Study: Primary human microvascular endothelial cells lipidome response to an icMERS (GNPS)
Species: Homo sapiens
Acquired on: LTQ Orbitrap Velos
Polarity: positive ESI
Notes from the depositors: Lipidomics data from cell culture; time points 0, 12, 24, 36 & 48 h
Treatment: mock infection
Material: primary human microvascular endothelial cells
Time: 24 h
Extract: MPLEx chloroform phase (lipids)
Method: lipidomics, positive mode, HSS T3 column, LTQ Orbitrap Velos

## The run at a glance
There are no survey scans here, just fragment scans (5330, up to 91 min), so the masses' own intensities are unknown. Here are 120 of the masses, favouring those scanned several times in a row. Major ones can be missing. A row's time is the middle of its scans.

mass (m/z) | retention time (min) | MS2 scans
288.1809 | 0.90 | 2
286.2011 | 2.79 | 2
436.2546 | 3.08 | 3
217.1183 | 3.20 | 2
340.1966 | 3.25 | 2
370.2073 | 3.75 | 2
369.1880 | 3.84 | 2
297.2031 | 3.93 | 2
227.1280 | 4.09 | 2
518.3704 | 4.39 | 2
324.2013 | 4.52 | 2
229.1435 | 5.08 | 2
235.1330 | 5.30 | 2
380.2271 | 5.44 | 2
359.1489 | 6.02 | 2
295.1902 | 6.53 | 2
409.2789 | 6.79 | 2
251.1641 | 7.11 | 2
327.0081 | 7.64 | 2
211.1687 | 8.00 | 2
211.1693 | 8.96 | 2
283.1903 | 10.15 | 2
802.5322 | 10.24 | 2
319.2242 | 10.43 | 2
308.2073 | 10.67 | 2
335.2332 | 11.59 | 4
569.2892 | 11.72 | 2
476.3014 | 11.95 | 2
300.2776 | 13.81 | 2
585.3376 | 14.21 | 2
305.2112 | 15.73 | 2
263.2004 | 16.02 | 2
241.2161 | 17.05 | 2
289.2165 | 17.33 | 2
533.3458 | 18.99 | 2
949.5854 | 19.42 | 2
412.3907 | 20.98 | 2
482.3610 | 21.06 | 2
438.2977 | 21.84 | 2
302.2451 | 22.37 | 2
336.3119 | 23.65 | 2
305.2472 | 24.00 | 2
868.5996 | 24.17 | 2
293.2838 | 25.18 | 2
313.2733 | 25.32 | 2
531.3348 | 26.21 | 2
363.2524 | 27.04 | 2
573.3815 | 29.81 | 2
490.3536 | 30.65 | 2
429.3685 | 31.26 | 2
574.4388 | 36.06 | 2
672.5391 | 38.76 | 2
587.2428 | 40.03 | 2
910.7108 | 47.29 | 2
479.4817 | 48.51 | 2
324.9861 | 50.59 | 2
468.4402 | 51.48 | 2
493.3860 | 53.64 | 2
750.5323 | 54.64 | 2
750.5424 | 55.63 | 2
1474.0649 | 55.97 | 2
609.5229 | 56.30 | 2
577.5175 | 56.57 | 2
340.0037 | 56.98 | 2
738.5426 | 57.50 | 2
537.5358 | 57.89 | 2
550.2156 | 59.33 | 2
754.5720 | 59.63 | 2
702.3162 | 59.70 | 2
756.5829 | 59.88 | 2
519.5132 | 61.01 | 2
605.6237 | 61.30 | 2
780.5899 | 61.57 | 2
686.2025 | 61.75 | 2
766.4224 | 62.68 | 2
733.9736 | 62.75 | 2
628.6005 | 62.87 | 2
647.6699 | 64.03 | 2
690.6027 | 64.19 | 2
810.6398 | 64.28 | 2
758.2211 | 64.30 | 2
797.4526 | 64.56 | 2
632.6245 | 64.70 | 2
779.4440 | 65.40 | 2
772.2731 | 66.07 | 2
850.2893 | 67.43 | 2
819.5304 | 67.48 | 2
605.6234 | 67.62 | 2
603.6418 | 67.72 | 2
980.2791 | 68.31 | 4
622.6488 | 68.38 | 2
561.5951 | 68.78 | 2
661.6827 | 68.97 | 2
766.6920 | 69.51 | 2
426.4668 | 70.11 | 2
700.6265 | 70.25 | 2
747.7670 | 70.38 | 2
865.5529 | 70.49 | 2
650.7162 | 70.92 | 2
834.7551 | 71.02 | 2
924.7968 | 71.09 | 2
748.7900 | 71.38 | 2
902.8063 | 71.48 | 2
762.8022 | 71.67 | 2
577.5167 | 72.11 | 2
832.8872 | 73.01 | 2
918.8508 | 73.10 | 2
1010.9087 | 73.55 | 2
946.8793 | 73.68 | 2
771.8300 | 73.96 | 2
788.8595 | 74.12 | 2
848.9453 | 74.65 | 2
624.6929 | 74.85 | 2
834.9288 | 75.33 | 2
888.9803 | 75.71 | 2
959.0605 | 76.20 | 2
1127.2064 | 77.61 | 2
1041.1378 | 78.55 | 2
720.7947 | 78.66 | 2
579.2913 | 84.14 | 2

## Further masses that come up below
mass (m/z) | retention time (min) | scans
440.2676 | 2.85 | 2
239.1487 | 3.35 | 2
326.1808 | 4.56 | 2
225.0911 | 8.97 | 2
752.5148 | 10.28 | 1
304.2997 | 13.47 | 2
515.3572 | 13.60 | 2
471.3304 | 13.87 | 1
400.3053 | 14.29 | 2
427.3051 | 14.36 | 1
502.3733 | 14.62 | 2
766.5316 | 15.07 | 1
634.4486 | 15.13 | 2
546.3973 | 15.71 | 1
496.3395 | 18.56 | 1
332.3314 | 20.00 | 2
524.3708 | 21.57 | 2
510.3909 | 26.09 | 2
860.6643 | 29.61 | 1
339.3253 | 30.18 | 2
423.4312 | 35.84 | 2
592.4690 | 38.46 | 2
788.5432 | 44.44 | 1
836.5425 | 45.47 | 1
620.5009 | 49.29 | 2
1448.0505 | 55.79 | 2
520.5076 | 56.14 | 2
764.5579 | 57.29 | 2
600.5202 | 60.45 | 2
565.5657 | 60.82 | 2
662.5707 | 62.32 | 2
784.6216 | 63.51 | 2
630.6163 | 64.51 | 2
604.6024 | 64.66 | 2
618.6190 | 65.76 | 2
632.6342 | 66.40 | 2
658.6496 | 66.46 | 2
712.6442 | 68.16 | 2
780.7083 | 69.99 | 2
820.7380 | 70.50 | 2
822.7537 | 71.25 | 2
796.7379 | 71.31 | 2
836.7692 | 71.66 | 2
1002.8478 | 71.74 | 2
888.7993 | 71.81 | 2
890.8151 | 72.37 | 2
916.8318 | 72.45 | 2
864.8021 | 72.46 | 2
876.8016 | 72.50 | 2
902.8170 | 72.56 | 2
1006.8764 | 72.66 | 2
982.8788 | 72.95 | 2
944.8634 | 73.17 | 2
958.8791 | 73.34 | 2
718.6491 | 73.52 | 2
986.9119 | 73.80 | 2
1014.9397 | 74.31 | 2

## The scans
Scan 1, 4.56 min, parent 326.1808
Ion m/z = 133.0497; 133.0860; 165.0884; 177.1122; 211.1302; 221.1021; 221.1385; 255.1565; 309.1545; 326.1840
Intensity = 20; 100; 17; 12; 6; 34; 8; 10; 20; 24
Mass differences fit NH3 to 309.1545. Assigned product ions: 309.1545 C13H25O8+, 221.1021 C9H17O6+, 133.0860 C6H13O3+, 133.0497 C5H9O4+. [M+NH4]+ of C13H24O8; best candidate, uncertain: 1,3,6,9,12,15,18-heptaoxacycloicosan-2-one, O=C1OCCOCCOCCOCCOCCOCCO1.
Ranked candidates for C13H24O8 [M+NH4]+:
0.64 1,3,6,9,12,15,18-heptaoxacycloicosan-2-one, O=C1OCCOCCOCCOCCOCCOCCO1
0.07 1,4,7,10,13,16-hexaoxacyclooctadecane-2-carboxylic acid, O=C(O)C1COCCOCCOCCOCCOCCO1
0.29 other

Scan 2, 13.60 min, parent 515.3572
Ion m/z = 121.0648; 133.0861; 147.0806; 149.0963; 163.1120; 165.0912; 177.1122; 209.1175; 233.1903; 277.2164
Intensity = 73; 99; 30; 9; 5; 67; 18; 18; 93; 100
[M+H]+ of C28H50O8; best candidate, uncertain: CC(C)(C)CC(C)(C)c1ccc(OCCOCCOCCOCCOCCOCCOCCO)cc1. Likely class: Benzene and substituted derivatives.
Ranked candidates for C28H50O8 [M+H]+:
0.67 CC(C)(C)CC(C)(C)c1ccc(OCCOCCOCCOCCOCCOCCOCCO)cc1
0.03 CCCCCCCCc1ccc(OCCOCCOCCOCCOCCOCCOCCO)cc1
0.30 other

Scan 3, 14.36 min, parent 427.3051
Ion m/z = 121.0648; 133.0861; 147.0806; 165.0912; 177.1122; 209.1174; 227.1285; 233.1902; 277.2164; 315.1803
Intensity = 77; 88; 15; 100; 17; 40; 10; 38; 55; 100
Peaks explained: 315.1803 C16H27O6+, 277.2164 C18H29O2+, 165.0912 C10H13O2+, 121.0648 C8H9O+. [M+H]+ of C24H42O6; best candidate, uncertain: CC(C)(C)CC(C)(C)c1ccc(OCCOCCOCCOCCOCCO)cc1. Likely class: Benzene and substituted derivatives.
Ranked candidates for C24H42O6 [M+H]+:
0.69 CC(C)(C)CC(C)(C)c1ccc(OCCOCCOCCOCCOCCO)cc1
0.04 CCCCCC(C)(C)c1ccc(OCCOCCOCCOCCOCCO)cc1
0.27 other

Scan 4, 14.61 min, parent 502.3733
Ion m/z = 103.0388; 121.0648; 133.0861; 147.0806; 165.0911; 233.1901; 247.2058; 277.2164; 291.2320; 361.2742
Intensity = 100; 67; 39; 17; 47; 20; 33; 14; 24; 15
Fragments: 247.2058 C17H27O+, 165.0911 C10H13O2+, 121.0648 C8H9O+, 103.0388 C4H7O3+. [M+NH4]+ of C27H48O7; a weak lead is CCCCCCCCCc1ccc(OCCOCCOCCOCCOCCOCCO)cc1 or something close to it.
Ranked candidates for C27H48O7 [M+NH4]+:
0.21 CCCCCCCCCc1ccc(OCCOCCOCCOCCOCCOCCO)cc1
0.09 CCCCCCC(C)(C)c1ccc(OCCOCCOCCOCCOCCOCCO)cc1
0.70 other

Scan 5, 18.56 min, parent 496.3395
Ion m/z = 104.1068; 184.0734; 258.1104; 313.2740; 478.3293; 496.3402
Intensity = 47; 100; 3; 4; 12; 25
Assigned product ions: 478.3293 C24H49NO6P+, 184.0734 C5H15NO4P+, 104.1068 C5H14NO+. [M+H]+ of LPC 16:0, C24H50NO7P (rule-based lipid annotation).

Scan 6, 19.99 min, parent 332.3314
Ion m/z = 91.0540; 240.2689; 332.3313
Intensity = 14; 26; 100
Fragment formulas: 240.2689 C16H34N+, 91.0540 C7H7+. Benzyl-dimethyl-tetradecylammonium, CCCCCCCCCCCCCC[N+](C)(C)Cc1ccccc1 or a close isomer (C23H42N, [M]+). Likely class: Benzene and substituted derivatives.
Ranked candidates for C23H42N [M]+:
0.48 Benzyl-dimethyl-tetradecylammonium, CCCCCCCCCCCCCC[N+](C)(C)Cc1ccccc1
0.52 other

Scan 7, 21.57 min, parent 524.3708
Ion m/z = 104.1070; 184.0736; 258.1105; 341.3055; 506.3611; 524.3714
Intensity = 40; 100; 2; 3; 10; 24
Fragment formulas: 506.3611 C26H53NO6P+, 184.0736 C5H15NO4P+, 104.1070 C5H14NO+. Fragments are those of a lysophosphatidylcholine. Mass fits LPC 18:0, C26H54NO7P, as [M+H]+.

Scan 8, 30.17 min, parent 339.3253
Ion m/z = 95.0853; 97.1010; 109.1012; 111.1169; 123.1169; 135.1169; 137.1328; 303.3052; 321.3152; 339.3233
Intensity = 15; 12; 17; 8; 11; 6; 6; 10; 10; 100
Fragment formulas: 123.1169 C9H15+, 109.1012 C8H13+, 97.1010 C7H13+, 95.0853 C7H11+. Level 3: C22H42O2 | [M+H]+ | FA 22:1 or isomer. The chain is known only by its carbons and double bonds.

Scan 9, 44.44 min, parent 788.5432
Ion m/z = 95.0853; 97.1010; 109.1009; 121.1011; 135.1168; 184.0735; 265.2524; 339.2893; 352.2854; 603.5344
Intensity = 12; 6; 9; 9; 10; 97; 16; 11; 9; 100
Fragments: 603.5344 C39H71O4+, 265.2524 C18H33O+. PS 36:2, C42H78NO10P, [M+H]+; phosphatidylserine by its class-specific fragments. Only the total of carbons and double bonds is known.

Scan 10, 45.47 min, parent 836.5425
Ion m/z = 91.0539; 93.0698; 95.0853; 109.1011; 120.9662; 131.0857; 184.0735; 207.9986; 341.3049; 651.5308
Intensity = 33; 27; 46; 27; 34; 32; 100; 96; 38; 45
Fragment formulas: 341.3049 C21H41O3+, 131.0857 C10H11+, 95.0853 C7H11+, 91.0539 C7H7+. [M+H]+ of PS 40:6, C46H78NO10P (rule-based lipid annotation).

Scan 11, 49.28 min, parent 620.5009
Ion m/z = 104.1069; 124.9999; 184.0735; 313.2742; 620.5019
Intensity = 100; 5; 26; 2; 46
Assigned product ions: 184.0735 C5H15NO4P+, 124.9999 C2H6O4P+, 104.1069 C5H14NO+. [M+H]+ of LPC O-26:1, C34H70NO6P.

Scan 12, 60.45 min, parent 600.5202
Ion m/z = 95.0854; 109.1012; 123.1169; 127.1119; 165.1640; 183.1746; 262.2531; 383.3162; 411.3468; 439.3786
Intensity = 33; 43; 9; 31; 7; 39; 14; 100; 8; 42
Fragment formulas: 439.3786 C27H51O4+, 383.3162 C23H43O4+, 183.1746 C12H23O+, 127.1119 C8H15O+, 109.1012 C8H13+, 95.0854 C7H11+. [M+NH4]+ of TG 32:0, C35H66O6 (rule-based lipid annotation).

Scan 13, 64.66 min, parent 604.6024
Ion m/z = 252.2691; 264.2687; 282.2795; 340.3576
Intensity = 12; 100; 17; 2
Fragment formulas: 282.2795 C18H36NO+, 264.2687 C18H34N+, 252.2691 C17H34N+. Level 3: Cer 18:1;O2/22:0 | C40H79NO3 | [M+H-H2O]+. Double-bond positions are not determined.

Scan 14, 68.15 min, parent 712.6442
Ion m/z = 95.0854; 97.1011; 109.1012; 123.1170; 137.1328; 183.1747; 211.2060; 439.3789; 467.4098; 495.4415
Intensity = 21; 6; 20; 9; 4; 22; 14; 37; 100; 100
Assigned product ions: 495.4415 C31H59O4+, 467.4098 C29H55O4+, 439.3789 C27H51O4+, 183.1747 C12H23O+. [M+NH4]+ of TG 40:0, C43H82O6 (rule-based lipid annotation).

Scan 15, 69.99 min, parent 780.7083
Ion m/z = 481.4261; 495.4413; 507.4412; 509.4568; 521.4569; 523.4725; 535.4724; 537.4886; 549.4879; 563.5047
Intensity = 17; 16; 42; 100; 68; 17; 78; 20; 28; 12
Fragments: 535.4724 C34H63O4+, 521.4569 C33H61O4+, 509.4568 C32H61O4+, 507.4412 C32H59O4+. triacylglycerol; TG 45:1; C48H90O6; [M+NH4]+. Only the total of carbons and double bonds is known.

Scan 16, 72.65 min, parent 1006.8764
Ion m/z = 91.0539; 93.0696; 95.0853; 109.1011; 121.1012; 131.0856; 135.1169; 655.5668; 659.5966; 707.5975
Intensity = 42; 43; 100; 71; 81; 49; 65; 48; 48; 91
Assigned ions: 707.5975 C47H79O4+, 121.1012 C9H13+, 95.0853 C7H11+. [M+NH4]+ of TG 62:7, C65H112O6 (rule-based lipid annotation). Sum composition; the individual chains are not resolved.

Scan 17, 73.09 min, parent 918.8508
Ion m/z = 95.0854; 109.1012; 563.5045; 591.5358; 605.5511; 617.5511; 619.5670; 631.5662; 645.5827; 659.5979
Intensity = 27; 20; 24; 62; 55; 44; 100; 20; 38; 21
Peaks explained: 619.5670 C40H75O4+, 591.5358 C38H71O4+. triacylglycerol; TG 55:2; C58H108O6; [M+NH4]+.

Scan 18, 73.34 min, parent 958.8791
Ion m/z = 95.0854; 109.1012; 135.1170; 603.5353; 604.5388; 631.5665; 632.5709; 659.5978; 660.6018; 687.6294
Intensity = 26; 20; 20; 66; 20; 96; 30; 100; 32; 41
Fragments: 687.6294 C45H83O4+, 659.5978 C43H79O4+, 631.5665 C41H75O4+, 603.5353 C39H71O4+, 135.1170 C10H15+, 95.0854 C7H11+. Level 3: TG 58:3 | C61H112O6 | [M+NH4]+.

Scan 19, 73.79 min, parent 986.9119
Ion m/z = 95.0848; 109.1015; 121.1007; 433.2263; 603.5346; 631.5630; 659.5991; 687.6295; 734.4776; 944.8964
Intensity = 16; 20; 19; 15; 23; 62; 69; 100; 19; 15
Peaks explained: 687.6295 C45H83O4+, 659.5991 C43H79O4+, 603.5346 C39H71O4+. Level 3: TG 60:3 | C63H116O6 | [M+NH4]+.

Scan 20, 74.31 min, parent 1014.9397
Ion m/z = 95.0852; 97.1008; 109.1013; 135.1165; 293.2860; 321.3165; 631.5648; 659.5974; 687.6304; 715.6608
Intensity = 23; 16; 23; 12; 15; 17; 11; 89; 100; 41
Assigned ions: 687.6304 C45H83O4+, 659.5974 C43H79O4+. Lipid: TG 62:3 (C65H120O6, [M+NH4]+). Sum composition; the individual chains are not resolved.

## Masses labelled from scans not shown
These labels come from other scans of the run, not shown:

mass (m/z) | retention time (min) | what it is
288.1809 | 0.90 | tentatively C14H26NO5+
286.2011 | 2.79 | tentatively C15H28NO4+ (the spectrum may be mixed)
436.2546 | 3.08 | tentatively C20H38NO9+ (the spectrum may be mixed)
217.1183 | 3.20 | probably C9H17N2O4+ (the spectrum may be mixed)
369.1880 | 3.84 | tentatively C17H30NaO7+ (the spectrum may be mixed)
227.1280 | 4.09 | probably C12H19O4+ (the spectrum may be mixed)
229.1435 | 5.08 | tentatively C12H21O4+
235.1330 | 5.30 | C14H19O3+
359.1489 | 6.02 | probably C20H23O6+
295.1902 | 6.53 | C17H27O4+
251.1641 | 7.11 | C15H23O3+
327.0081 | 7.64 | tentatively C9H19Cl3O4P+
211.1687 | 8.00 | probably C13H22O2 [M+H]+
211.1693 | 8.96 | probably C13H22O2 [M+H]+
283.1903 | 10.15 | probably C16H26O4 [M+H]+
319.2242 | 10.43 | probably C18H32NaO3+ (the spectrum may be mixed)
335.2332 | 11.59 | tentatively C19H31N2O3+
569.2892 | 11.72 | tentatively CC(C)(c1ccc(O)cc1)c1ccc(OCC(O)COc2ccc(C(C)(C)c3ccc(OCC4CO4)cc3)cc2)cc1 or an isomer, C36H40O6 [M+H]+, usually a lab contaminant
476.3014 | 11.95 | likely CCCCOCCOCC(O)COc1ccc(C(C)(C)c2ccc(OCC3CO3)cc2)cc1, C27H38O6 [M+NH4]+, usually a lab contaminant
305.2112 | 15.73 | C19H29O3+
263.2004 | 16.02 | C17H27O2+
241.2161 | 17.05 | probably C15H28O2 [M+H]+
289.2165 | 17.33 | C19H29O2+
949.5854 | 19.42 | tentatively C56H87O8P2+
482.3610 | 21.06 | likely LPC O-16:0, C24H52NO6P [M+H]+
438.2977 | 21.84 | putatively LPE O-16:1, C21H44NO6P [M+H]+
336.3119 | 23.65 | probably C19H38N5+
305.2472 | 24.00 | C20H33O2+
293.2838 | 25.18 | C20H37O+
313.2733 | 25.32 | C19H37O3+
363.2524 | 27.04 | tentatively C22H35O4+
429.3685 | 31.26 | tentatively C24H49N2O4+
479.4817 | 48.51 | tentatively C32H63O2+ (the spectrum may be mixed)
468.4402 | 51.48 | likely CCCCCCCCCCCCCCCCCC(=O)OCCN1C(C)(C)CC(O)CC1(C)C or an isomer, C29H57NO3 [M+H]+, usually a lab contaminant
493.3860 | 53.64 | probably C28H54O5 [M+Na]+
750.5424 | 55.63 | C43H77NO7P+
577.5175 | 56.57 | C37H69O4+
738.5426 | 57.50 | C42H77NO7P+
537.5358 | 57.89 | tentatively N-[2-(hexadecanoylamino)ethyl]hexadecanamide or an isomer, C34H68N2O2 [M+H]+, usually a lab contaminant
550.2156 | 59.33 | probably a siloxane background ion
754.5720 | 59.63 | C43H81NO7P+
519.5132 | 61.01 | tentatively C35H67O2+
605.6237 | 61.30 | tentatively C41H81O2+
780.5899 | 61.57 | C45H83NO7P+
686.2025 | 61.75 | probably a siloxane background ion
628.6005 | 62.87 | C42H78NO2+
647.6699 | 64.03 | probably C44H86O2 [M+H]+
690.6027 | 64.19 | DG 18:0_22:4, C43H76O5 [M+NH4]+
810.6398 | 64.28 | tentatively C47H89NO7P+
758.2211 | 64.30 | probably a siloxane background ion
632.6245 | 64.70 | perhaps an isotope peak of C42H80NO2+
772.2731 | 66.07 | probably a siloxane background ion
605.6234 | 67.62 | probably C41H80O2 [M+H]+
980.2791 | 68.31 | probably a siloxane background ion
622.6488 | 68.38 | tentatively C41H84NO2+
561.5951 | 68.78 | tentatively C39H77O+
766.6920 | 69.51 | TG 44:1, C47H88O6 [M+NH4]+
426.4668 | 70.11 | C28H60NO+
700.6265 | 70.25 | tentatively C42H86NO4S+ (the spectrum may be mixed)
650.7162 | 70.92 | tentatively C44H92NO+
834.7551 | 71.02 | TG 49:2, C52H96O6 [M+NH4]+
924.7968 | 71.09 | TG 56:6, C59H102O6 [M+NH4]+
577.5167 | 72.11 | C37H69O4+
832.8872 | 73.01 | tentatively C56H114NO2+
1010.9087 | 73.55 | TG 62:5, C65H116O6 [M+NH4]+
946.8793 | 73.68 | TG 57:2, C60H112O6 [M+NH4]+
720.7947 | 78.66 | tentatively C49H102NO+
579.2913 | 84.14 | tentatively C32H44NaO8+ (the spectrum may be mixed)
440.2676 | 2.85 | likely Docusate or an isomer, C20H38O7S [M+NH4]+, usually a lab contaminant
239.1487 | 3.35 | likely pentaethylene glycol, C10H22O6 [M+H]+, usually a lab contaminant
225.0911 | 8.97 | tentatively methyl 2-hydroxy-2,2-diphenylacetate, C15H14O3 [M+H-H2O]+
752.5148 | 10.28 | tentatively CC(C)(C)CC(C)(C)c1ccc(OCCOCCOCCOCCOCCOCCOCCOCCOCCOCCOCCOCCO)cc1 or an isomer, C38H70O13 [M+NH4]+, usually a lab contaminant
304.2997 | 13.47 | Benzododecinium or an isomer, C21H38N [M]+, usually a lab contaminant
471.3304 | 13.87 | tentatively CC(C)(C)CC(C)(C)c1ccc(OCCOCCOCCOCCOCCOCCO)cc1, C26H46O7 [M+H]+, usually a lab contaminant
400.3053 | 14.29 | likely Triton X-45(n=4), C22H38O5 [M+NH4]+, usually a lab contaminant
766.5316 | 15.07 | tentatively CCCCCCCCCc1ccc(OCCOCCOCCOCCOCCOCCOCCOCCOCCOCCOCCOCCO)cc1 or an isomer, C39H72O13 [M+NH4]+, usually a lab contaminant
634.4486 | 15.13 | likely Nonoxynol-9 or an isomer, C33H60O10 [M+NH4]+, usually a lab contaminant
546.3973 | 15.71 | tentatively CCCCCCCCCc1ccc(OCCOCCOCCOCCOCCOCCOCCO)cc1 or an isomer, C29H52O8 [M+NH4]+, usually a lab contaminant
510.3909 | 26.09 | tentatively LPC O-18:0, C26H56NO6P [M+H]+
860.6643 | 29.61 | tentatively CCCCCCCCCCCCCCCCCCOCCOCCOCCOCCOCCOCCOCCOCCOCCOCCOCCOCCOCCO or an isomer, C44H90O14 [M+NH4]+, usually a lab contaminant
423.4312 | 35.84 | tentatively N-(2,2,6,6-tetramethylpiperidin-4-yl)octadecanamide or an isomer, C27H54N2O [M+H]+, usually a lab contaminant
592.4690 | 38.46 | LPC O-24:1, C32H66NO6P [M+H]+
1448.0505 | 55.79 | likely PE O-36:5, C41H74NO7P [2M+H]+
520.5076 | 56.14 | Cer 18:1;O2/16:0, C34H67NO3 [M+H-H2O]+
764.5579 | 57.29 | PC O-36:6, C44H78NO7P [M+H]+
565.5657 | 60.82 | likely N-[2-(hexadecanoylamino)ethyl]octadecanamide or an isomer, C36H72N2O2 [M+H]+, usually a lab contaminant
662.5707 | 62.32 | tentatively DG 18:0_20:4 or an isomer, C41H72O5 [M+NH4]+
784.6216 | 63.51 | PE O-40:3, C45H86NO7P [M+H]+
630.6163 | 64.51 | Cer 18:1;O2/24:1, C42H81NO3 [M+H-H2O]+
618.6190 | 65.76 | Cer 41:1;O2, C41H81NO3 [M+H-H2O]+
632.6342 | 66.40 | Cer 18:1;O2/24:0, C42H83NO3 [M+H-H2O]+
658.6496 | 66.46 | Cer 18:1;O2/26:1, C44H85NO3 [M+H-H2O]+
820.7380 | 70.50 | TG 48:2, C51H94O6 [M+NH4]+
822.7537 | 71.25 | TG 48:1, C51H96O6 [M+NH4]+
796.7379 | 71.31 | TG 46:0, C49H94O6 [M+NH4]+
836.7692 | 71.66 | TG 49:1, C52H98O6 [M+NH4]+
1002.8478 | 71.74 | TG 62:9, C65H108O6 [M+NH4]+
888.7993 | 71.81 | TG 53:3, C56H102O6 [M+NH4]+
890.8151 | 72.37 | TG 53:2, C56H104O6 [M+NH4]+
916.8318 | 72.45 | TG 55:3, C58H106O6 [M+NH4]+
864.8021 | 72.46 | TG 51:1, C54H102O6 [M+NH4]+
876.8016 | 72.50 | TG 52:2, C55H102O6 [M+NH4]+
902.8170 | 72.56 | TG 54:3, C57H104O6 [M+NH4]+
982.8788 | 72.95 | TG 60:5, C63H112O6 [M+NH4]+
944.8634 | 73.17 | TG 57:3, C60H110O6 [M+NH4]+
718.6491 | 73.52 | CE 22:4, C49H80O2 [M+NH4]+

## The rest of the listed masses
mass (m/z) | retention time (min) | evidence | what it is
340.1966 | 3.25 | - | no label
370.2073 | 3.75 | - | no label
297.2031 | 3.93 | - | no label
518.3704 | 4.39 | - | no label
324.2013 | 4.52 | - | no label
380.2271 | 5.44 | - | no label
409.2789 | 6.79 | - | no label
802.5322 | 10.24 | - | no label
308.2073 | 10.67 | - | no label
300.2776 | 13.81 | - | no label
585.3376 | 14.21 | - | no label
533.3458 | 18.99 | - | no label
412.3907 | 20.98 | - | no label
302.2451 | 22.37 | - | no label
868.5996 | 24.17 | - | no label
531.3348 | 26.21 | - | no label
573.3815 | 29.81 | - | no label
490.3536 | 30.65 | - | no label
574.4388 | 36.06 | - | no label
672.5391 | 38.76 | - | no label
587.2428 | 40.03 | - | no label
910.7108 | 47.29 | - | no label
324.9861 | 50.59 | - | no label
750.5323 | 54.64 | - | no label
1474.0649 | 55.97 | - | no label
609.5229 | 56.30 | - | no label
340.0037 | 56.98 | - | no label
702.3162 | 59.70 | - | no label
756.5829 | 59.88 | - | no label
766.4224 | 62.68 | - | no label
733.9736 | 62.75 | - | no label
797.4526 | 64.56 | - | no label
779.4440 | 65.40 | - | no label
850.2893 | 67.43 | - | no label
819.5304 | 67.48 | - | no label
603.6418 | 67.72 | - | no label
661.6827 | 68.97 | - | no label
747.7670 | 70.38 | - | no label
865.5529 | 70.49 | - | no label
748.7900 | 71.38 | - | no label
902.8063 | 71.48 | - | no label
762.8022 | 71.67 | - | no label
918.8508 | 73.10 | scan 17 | TG 55:2, C58H108O6 [M+NH4]+
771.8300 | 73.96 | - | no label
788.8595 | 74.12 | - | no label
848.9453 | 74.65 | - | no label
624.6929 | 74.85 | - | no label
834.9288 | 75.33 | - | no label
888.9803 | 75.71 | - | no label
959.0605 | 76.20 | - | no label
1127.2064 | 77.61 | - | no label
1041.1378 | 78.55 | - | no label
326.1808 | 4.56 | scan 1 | tentatively 1,3,6,9,12,15,18-heptaoxacycloicosan-2-one, C13H24O8 [M+NH4]+, usually a lab contaminant
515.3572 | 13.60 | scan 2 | tentatively CC(C)(C)CC(C)(C)c1ccc(OCCOCCOCCOCCOCCOCCOCCO)cc1, C28H50O8 [M+H]+, usually a lab contaminant
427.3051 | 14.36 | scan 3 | tentatively CC(C)(C)CC(C)(C)c1ccc(OCCOCCOCCOCCOCCO)cc1, C24H42O6 [M+H]+, usually a lab contaminant
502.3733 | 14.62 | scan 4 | tentatively CCCCCCCCCc1ccc(OCCOCCOCCOCCOCCOCCO)cc1 or an isomer, C27H48O7 [M+NH4]+, usually a lab contaminant
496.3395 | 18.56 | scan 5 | LPC 16:0, C24H50NO7P [M+H]+
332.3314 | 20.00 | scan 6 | Benzyl-dimethyl-tetradecylammonium or an isomer, C23H42N [M]+, usually a lab contaminant
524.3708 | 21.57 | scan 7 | LPC 18:0, C26H54NO7P [M+H]+
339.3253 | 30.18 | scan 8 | tentatively FA 22:1 or an isomer, C22H42O2 [M+H]+
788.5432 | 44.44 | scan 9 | PS 36:2, C42H78NO10P [M+H]+
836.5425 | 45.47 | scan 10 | PS 40:6, C46H78NO10P [M+H]+
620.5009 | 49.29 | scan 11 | LPC O-26:1, C34H70NO6P [M+H]+
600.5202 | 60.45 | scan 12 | TG 32:0, C35H66O6 [M+NH4]+
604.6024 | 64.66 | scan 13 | Cer 18:1;O2/22:0, C40H79NO3 [M+H-H2O]+
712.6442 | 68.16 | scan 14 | TG 40:0, C43H82O6 [M+NH4]+
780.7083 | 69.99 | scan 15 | TG 45:1, C48H90O6 [M+NH4]+
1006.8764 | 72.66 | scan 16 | TG 62:7, C65H112O6 [M+NH4]+
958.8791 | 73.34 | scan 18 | TG 58:3, C61H112O6 [M+NH4]+
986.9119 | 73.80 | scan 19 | TG 60:3, C63H116O6 [M+NH4]+
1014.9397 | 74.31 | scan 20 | TG 62:3, C65H120O6 [M+NH4]+

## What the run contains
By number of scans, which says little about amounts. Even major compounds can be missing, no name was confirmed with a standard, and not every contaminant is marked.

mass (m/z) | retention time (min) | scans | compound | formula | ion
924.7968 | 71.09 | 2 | TG 56:6 | C59H102O6 | [M+NH4]+
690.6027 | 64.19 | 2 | DG 18:0_22:4 | C43H76O5 | [M+NH4]+
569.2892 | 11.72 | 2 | tentatively CC(C)(c1ccc(O)cc1)c1ccc(OCC(O)COc2ccc(C(C)(C)c3ccc(OCC4CO4)cc3)cc2)cc1 or an isomer, usually a lab contaminant | C36H40O6 | [M+H]+
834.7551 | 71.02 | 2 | TG 49:2 | C52H96O6 | [M+NH4]+
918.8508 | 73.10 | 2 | TG 55:2 | C58H108O6 | [M+NH4]+
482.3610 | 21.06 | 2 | likely LPC O-16:0 | C24H52NO6P | [M+H]+
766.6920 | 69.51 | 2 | TG 44:1 | C47H88O6 | [M+NH4]+
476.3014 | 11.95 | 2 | likely CCCCOCCOCC(O)COc1ccc(C(C)(C)c2ccc(OCC3CO3)cc2)cc1, usually a lab contaminant | C27H38O6 | [M+NH4]+
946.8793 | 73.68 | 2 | TG 57:2 | C60H112O6 | [M+NH4]+
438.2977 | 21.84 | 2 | putatively LPE O-16:1 | C21H44NO6P | [M+H]+
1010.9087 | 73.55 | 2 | TG 62:5 | C65H116O6 | [M+NH4]+
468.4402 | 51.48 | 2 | likely CCCCCCCCCCCCCCCCCC(=O)OCCN1C(C)(C)CC(O)CC1(C)C or an isomer, usually a lab contaminant | C29H57NO3 | [M+H]+
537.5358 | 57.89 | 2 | tentatively N-[2-(hexadecanoylamino)ethyl]hexadecanamide or an isomer, usually a lab contaminant | C34H68N2O2 | [M+H]+
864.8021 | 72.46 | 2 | TG 51:1 | C54H102O6 | [M+NH4]+
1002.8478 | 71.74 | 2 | TG 62:9 | C65H108O6 | [M+NH4]+
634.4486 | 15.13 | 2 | likely Nonoxynol-9 or an isomer, usually a lab contaminant | C33H60O10 | [M+NH4]+
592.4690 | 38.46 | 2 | LPC O-24:1 | C32H66NO6P | [M+H]+
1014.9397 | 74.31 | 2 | TG 62:3 | C65H120O6 | [M+NH4]+
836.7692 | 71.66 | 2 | TG 49:1 | C52H98O6 | [M+NH4]+
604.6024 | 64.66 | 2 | Cer 18:1;O2/22:0 | C40H79NO3 | [M+H-H2O]+
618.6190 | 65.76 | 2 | Cer 41:1;O2 | C41H81NO3 | [M+H-H2O]+
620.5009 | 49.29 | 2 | LPC O-26:1 | C34H70NO6P | [M+H]+
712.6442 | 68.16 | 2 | TG 40:0 | C43H82O6 | [M+NH4]+
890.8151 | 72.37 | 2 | TG 53:2 | C56H104O6 | [M+NH4]+
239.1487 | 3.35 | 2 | likely pentaethylene glycol, usually a lab contaminant | C10H22O6 | [M+H]+
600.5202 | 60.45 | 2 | TG 32:0 | C35H66O6 | [M+NH4]+
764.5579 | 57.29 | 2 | PC O-36:6 | C44H78NO7P | [M+H]+
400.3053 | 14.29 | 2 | likely Triton X-45(n=4), usually a lab contaminant | C22H38O5 | [M+NH4]+
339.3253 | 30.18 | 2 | tentatively FA 22:1 or an isomer | C22H42O2 | [M+H]+
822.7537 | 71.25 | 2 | TG 48:1 | C51H96O6 | [M+NH4]+
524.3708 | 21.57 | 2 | LPC 18:0 | C26H54NO7P | [M+H]+
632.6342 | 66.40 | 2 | Cer 18:1;O2/24:0 | C42H83NO3 | [M+H-H2O]+
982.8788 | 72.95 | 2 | TG 60:5 | C63H112O6 | [M+NH4]+
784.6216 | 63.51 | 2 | PE O-40:3 | C45H86NO7P | [M+H]+
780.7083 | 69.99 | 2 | TG 45:1 | C48H90O6 | [M+NH4]+
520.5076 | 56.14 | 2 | Cer 18:1;O2/16:0 | C34H67NO3 | [M+H-H2O]+
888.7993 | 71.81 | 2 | TG 53:3 | C56H102O6 | [M+NH4]+
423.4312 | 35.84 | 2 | tentatively N-(2,2,6,6-tetramethylpiperidin-4-yl)octadecanamide or an isomer, usually a lab contaminant | C27H54N2O | [M+H]+
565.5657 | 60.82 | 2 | likely N-[2-(hexadecanoylamino)ethyl]octadecanamide or an isomer, usually a lab contaminant | C36H72N2O2 | [M+H]+
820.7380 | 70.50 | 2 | TG 48:2 | C51H94O6 | [M+NH4]+
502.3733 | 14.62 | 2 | tentatively CCCCCCCCCc1ccc(OCCOCCOCCOCCOCCOCCO)cc1 or an isomer, usually a lab contaminant | C27H48O7 | [M+NH4]+
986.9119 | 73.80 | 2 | TG 60:3 | C63H116O6 | [M+NH4]+
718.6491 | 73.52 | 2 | CE 22:4 | C49H80O2 | [M+NH4]+
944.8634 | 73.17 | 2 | TG 57:3 | C60H110O6 | [M+NH4]+
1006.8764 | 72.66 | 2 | TG 62:7 | C65H112O6 | [M+NH4]+
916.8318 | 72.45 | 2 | TG 55:3 | C58H106O6 | [M+NH4]+
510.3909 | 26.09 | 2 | tentatively LPC O-18:0 | C26H56NO6P | [M+H]+
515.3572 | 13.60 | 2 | tentatively CC(C)(C)CC(C)(C)c1ccc(OCCOCCOCCOCCOCCOCCOCCO)cc1, usually a lab contaminant | C28H50O8 | [M+H]+
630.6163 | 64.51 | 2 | Cer 18:1;O2/24:1 | C42H81NO3 | [M+H-H2O]+
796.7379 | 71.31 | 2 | TG 46:0 | C49H94O6 | [M+NH4]+
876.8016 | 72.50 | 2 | TG 52:2 | C55H102O6 | [M+NH4]+
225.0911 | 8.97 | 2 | tentatively methyl 2-hydroxy-2,2-diphenylacetate | C15H14O3 | [M+H-H2O]+
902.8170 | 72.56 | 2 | TG 54:3 | C57H104O6 | [M+NH4]+
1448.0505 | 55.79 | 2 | likely PE O-36:5 | C41H74NO7P | [2M+H]+
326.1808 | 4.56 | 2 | tentatively 1,3,6,9,12,15,18-heptaoxacycloicosan-2-one, usually a lab contaminant | C13H24O8 | [M+NH4]+
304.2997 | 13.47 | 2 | Benzododecinium or an isomer, usually a lab contaminant | C21H38N | [M]+
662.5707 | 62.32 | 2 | tentatively DG 18:0_20:4 or an isomer | C41H72O5 | [M+NH4]+
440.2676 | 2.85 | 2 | likely Docusate or an isomer, usually a lab contaminant | C20H38O7S | [M+NH4]+
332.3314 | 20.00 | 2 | Benzyl-dimethyl-tetradecylammonium or an isomer, usually a lab contaminant | C23H42N | [M]+
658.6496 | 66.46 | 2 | Cer 18:1;O2/26:1 | C44H85NO3 | [M+H-H2O]+
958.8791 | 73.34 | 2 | TG 58:3 | C61H112O6 | [M+NH4]+
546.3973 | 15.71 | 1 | tentatively CCCCCCCCCc1ccc(OCCOCCOCCOCCOCCOCCOCCO)cc1 or an isomer, usually a lab contaminant | C29H52O8 | [M+NH4]+
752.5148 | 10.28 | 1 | tentatively CC(C)(C)CC(C)(C)c1ccc(OCCOCCOCCOCCOCCOCCOCCOCCOCCOCCOCCOCCO)cc1 or an isomer, usually a lab contaminant | C38H70O13 | [M+NH4]+
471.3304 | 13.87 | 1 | tentatively CC(C)(C)CC(C)(C)c1ccc(OCCOCCOCCOCCOCCOCCO)cc1, usually a lab contaminant | C26H46O7 | [M+H]+
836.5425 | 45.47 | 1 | PS 40:6 | C46H78NO10P | [M+H]+
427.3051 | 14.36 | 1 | tentatively CC(C)(C)CC(C)(C)c1ccc(OCCOCCOCCOCCOCCO)cc1, usually a lab contaminant | C24H42O6 | [M+H]+
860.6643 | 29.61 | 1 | tentatively CCCCCCCCCCCCCCCCCCOCCOCCOCCOCCOCCOCCOCCOCCOCCOCCOCCOCCOCCO or an isomer, usually a lab contaminant | C44H90O14 | [M+NH4]+
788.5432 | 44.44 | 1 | PS 36:2 | C42H78NO10P | [M+H]+
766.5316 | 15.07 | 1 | tentatively CCCCCCCCCc1ccc(OCCOCCOCCOCCOCCOCCOCCOCCOCCOCCOCCOCCO)cc1 or an isomer, usually a lab contaminant | C39H72O13 | [M+NH4]+
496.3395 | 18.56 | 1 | LPC 16:0 | C24H50NO7P | [M+H]+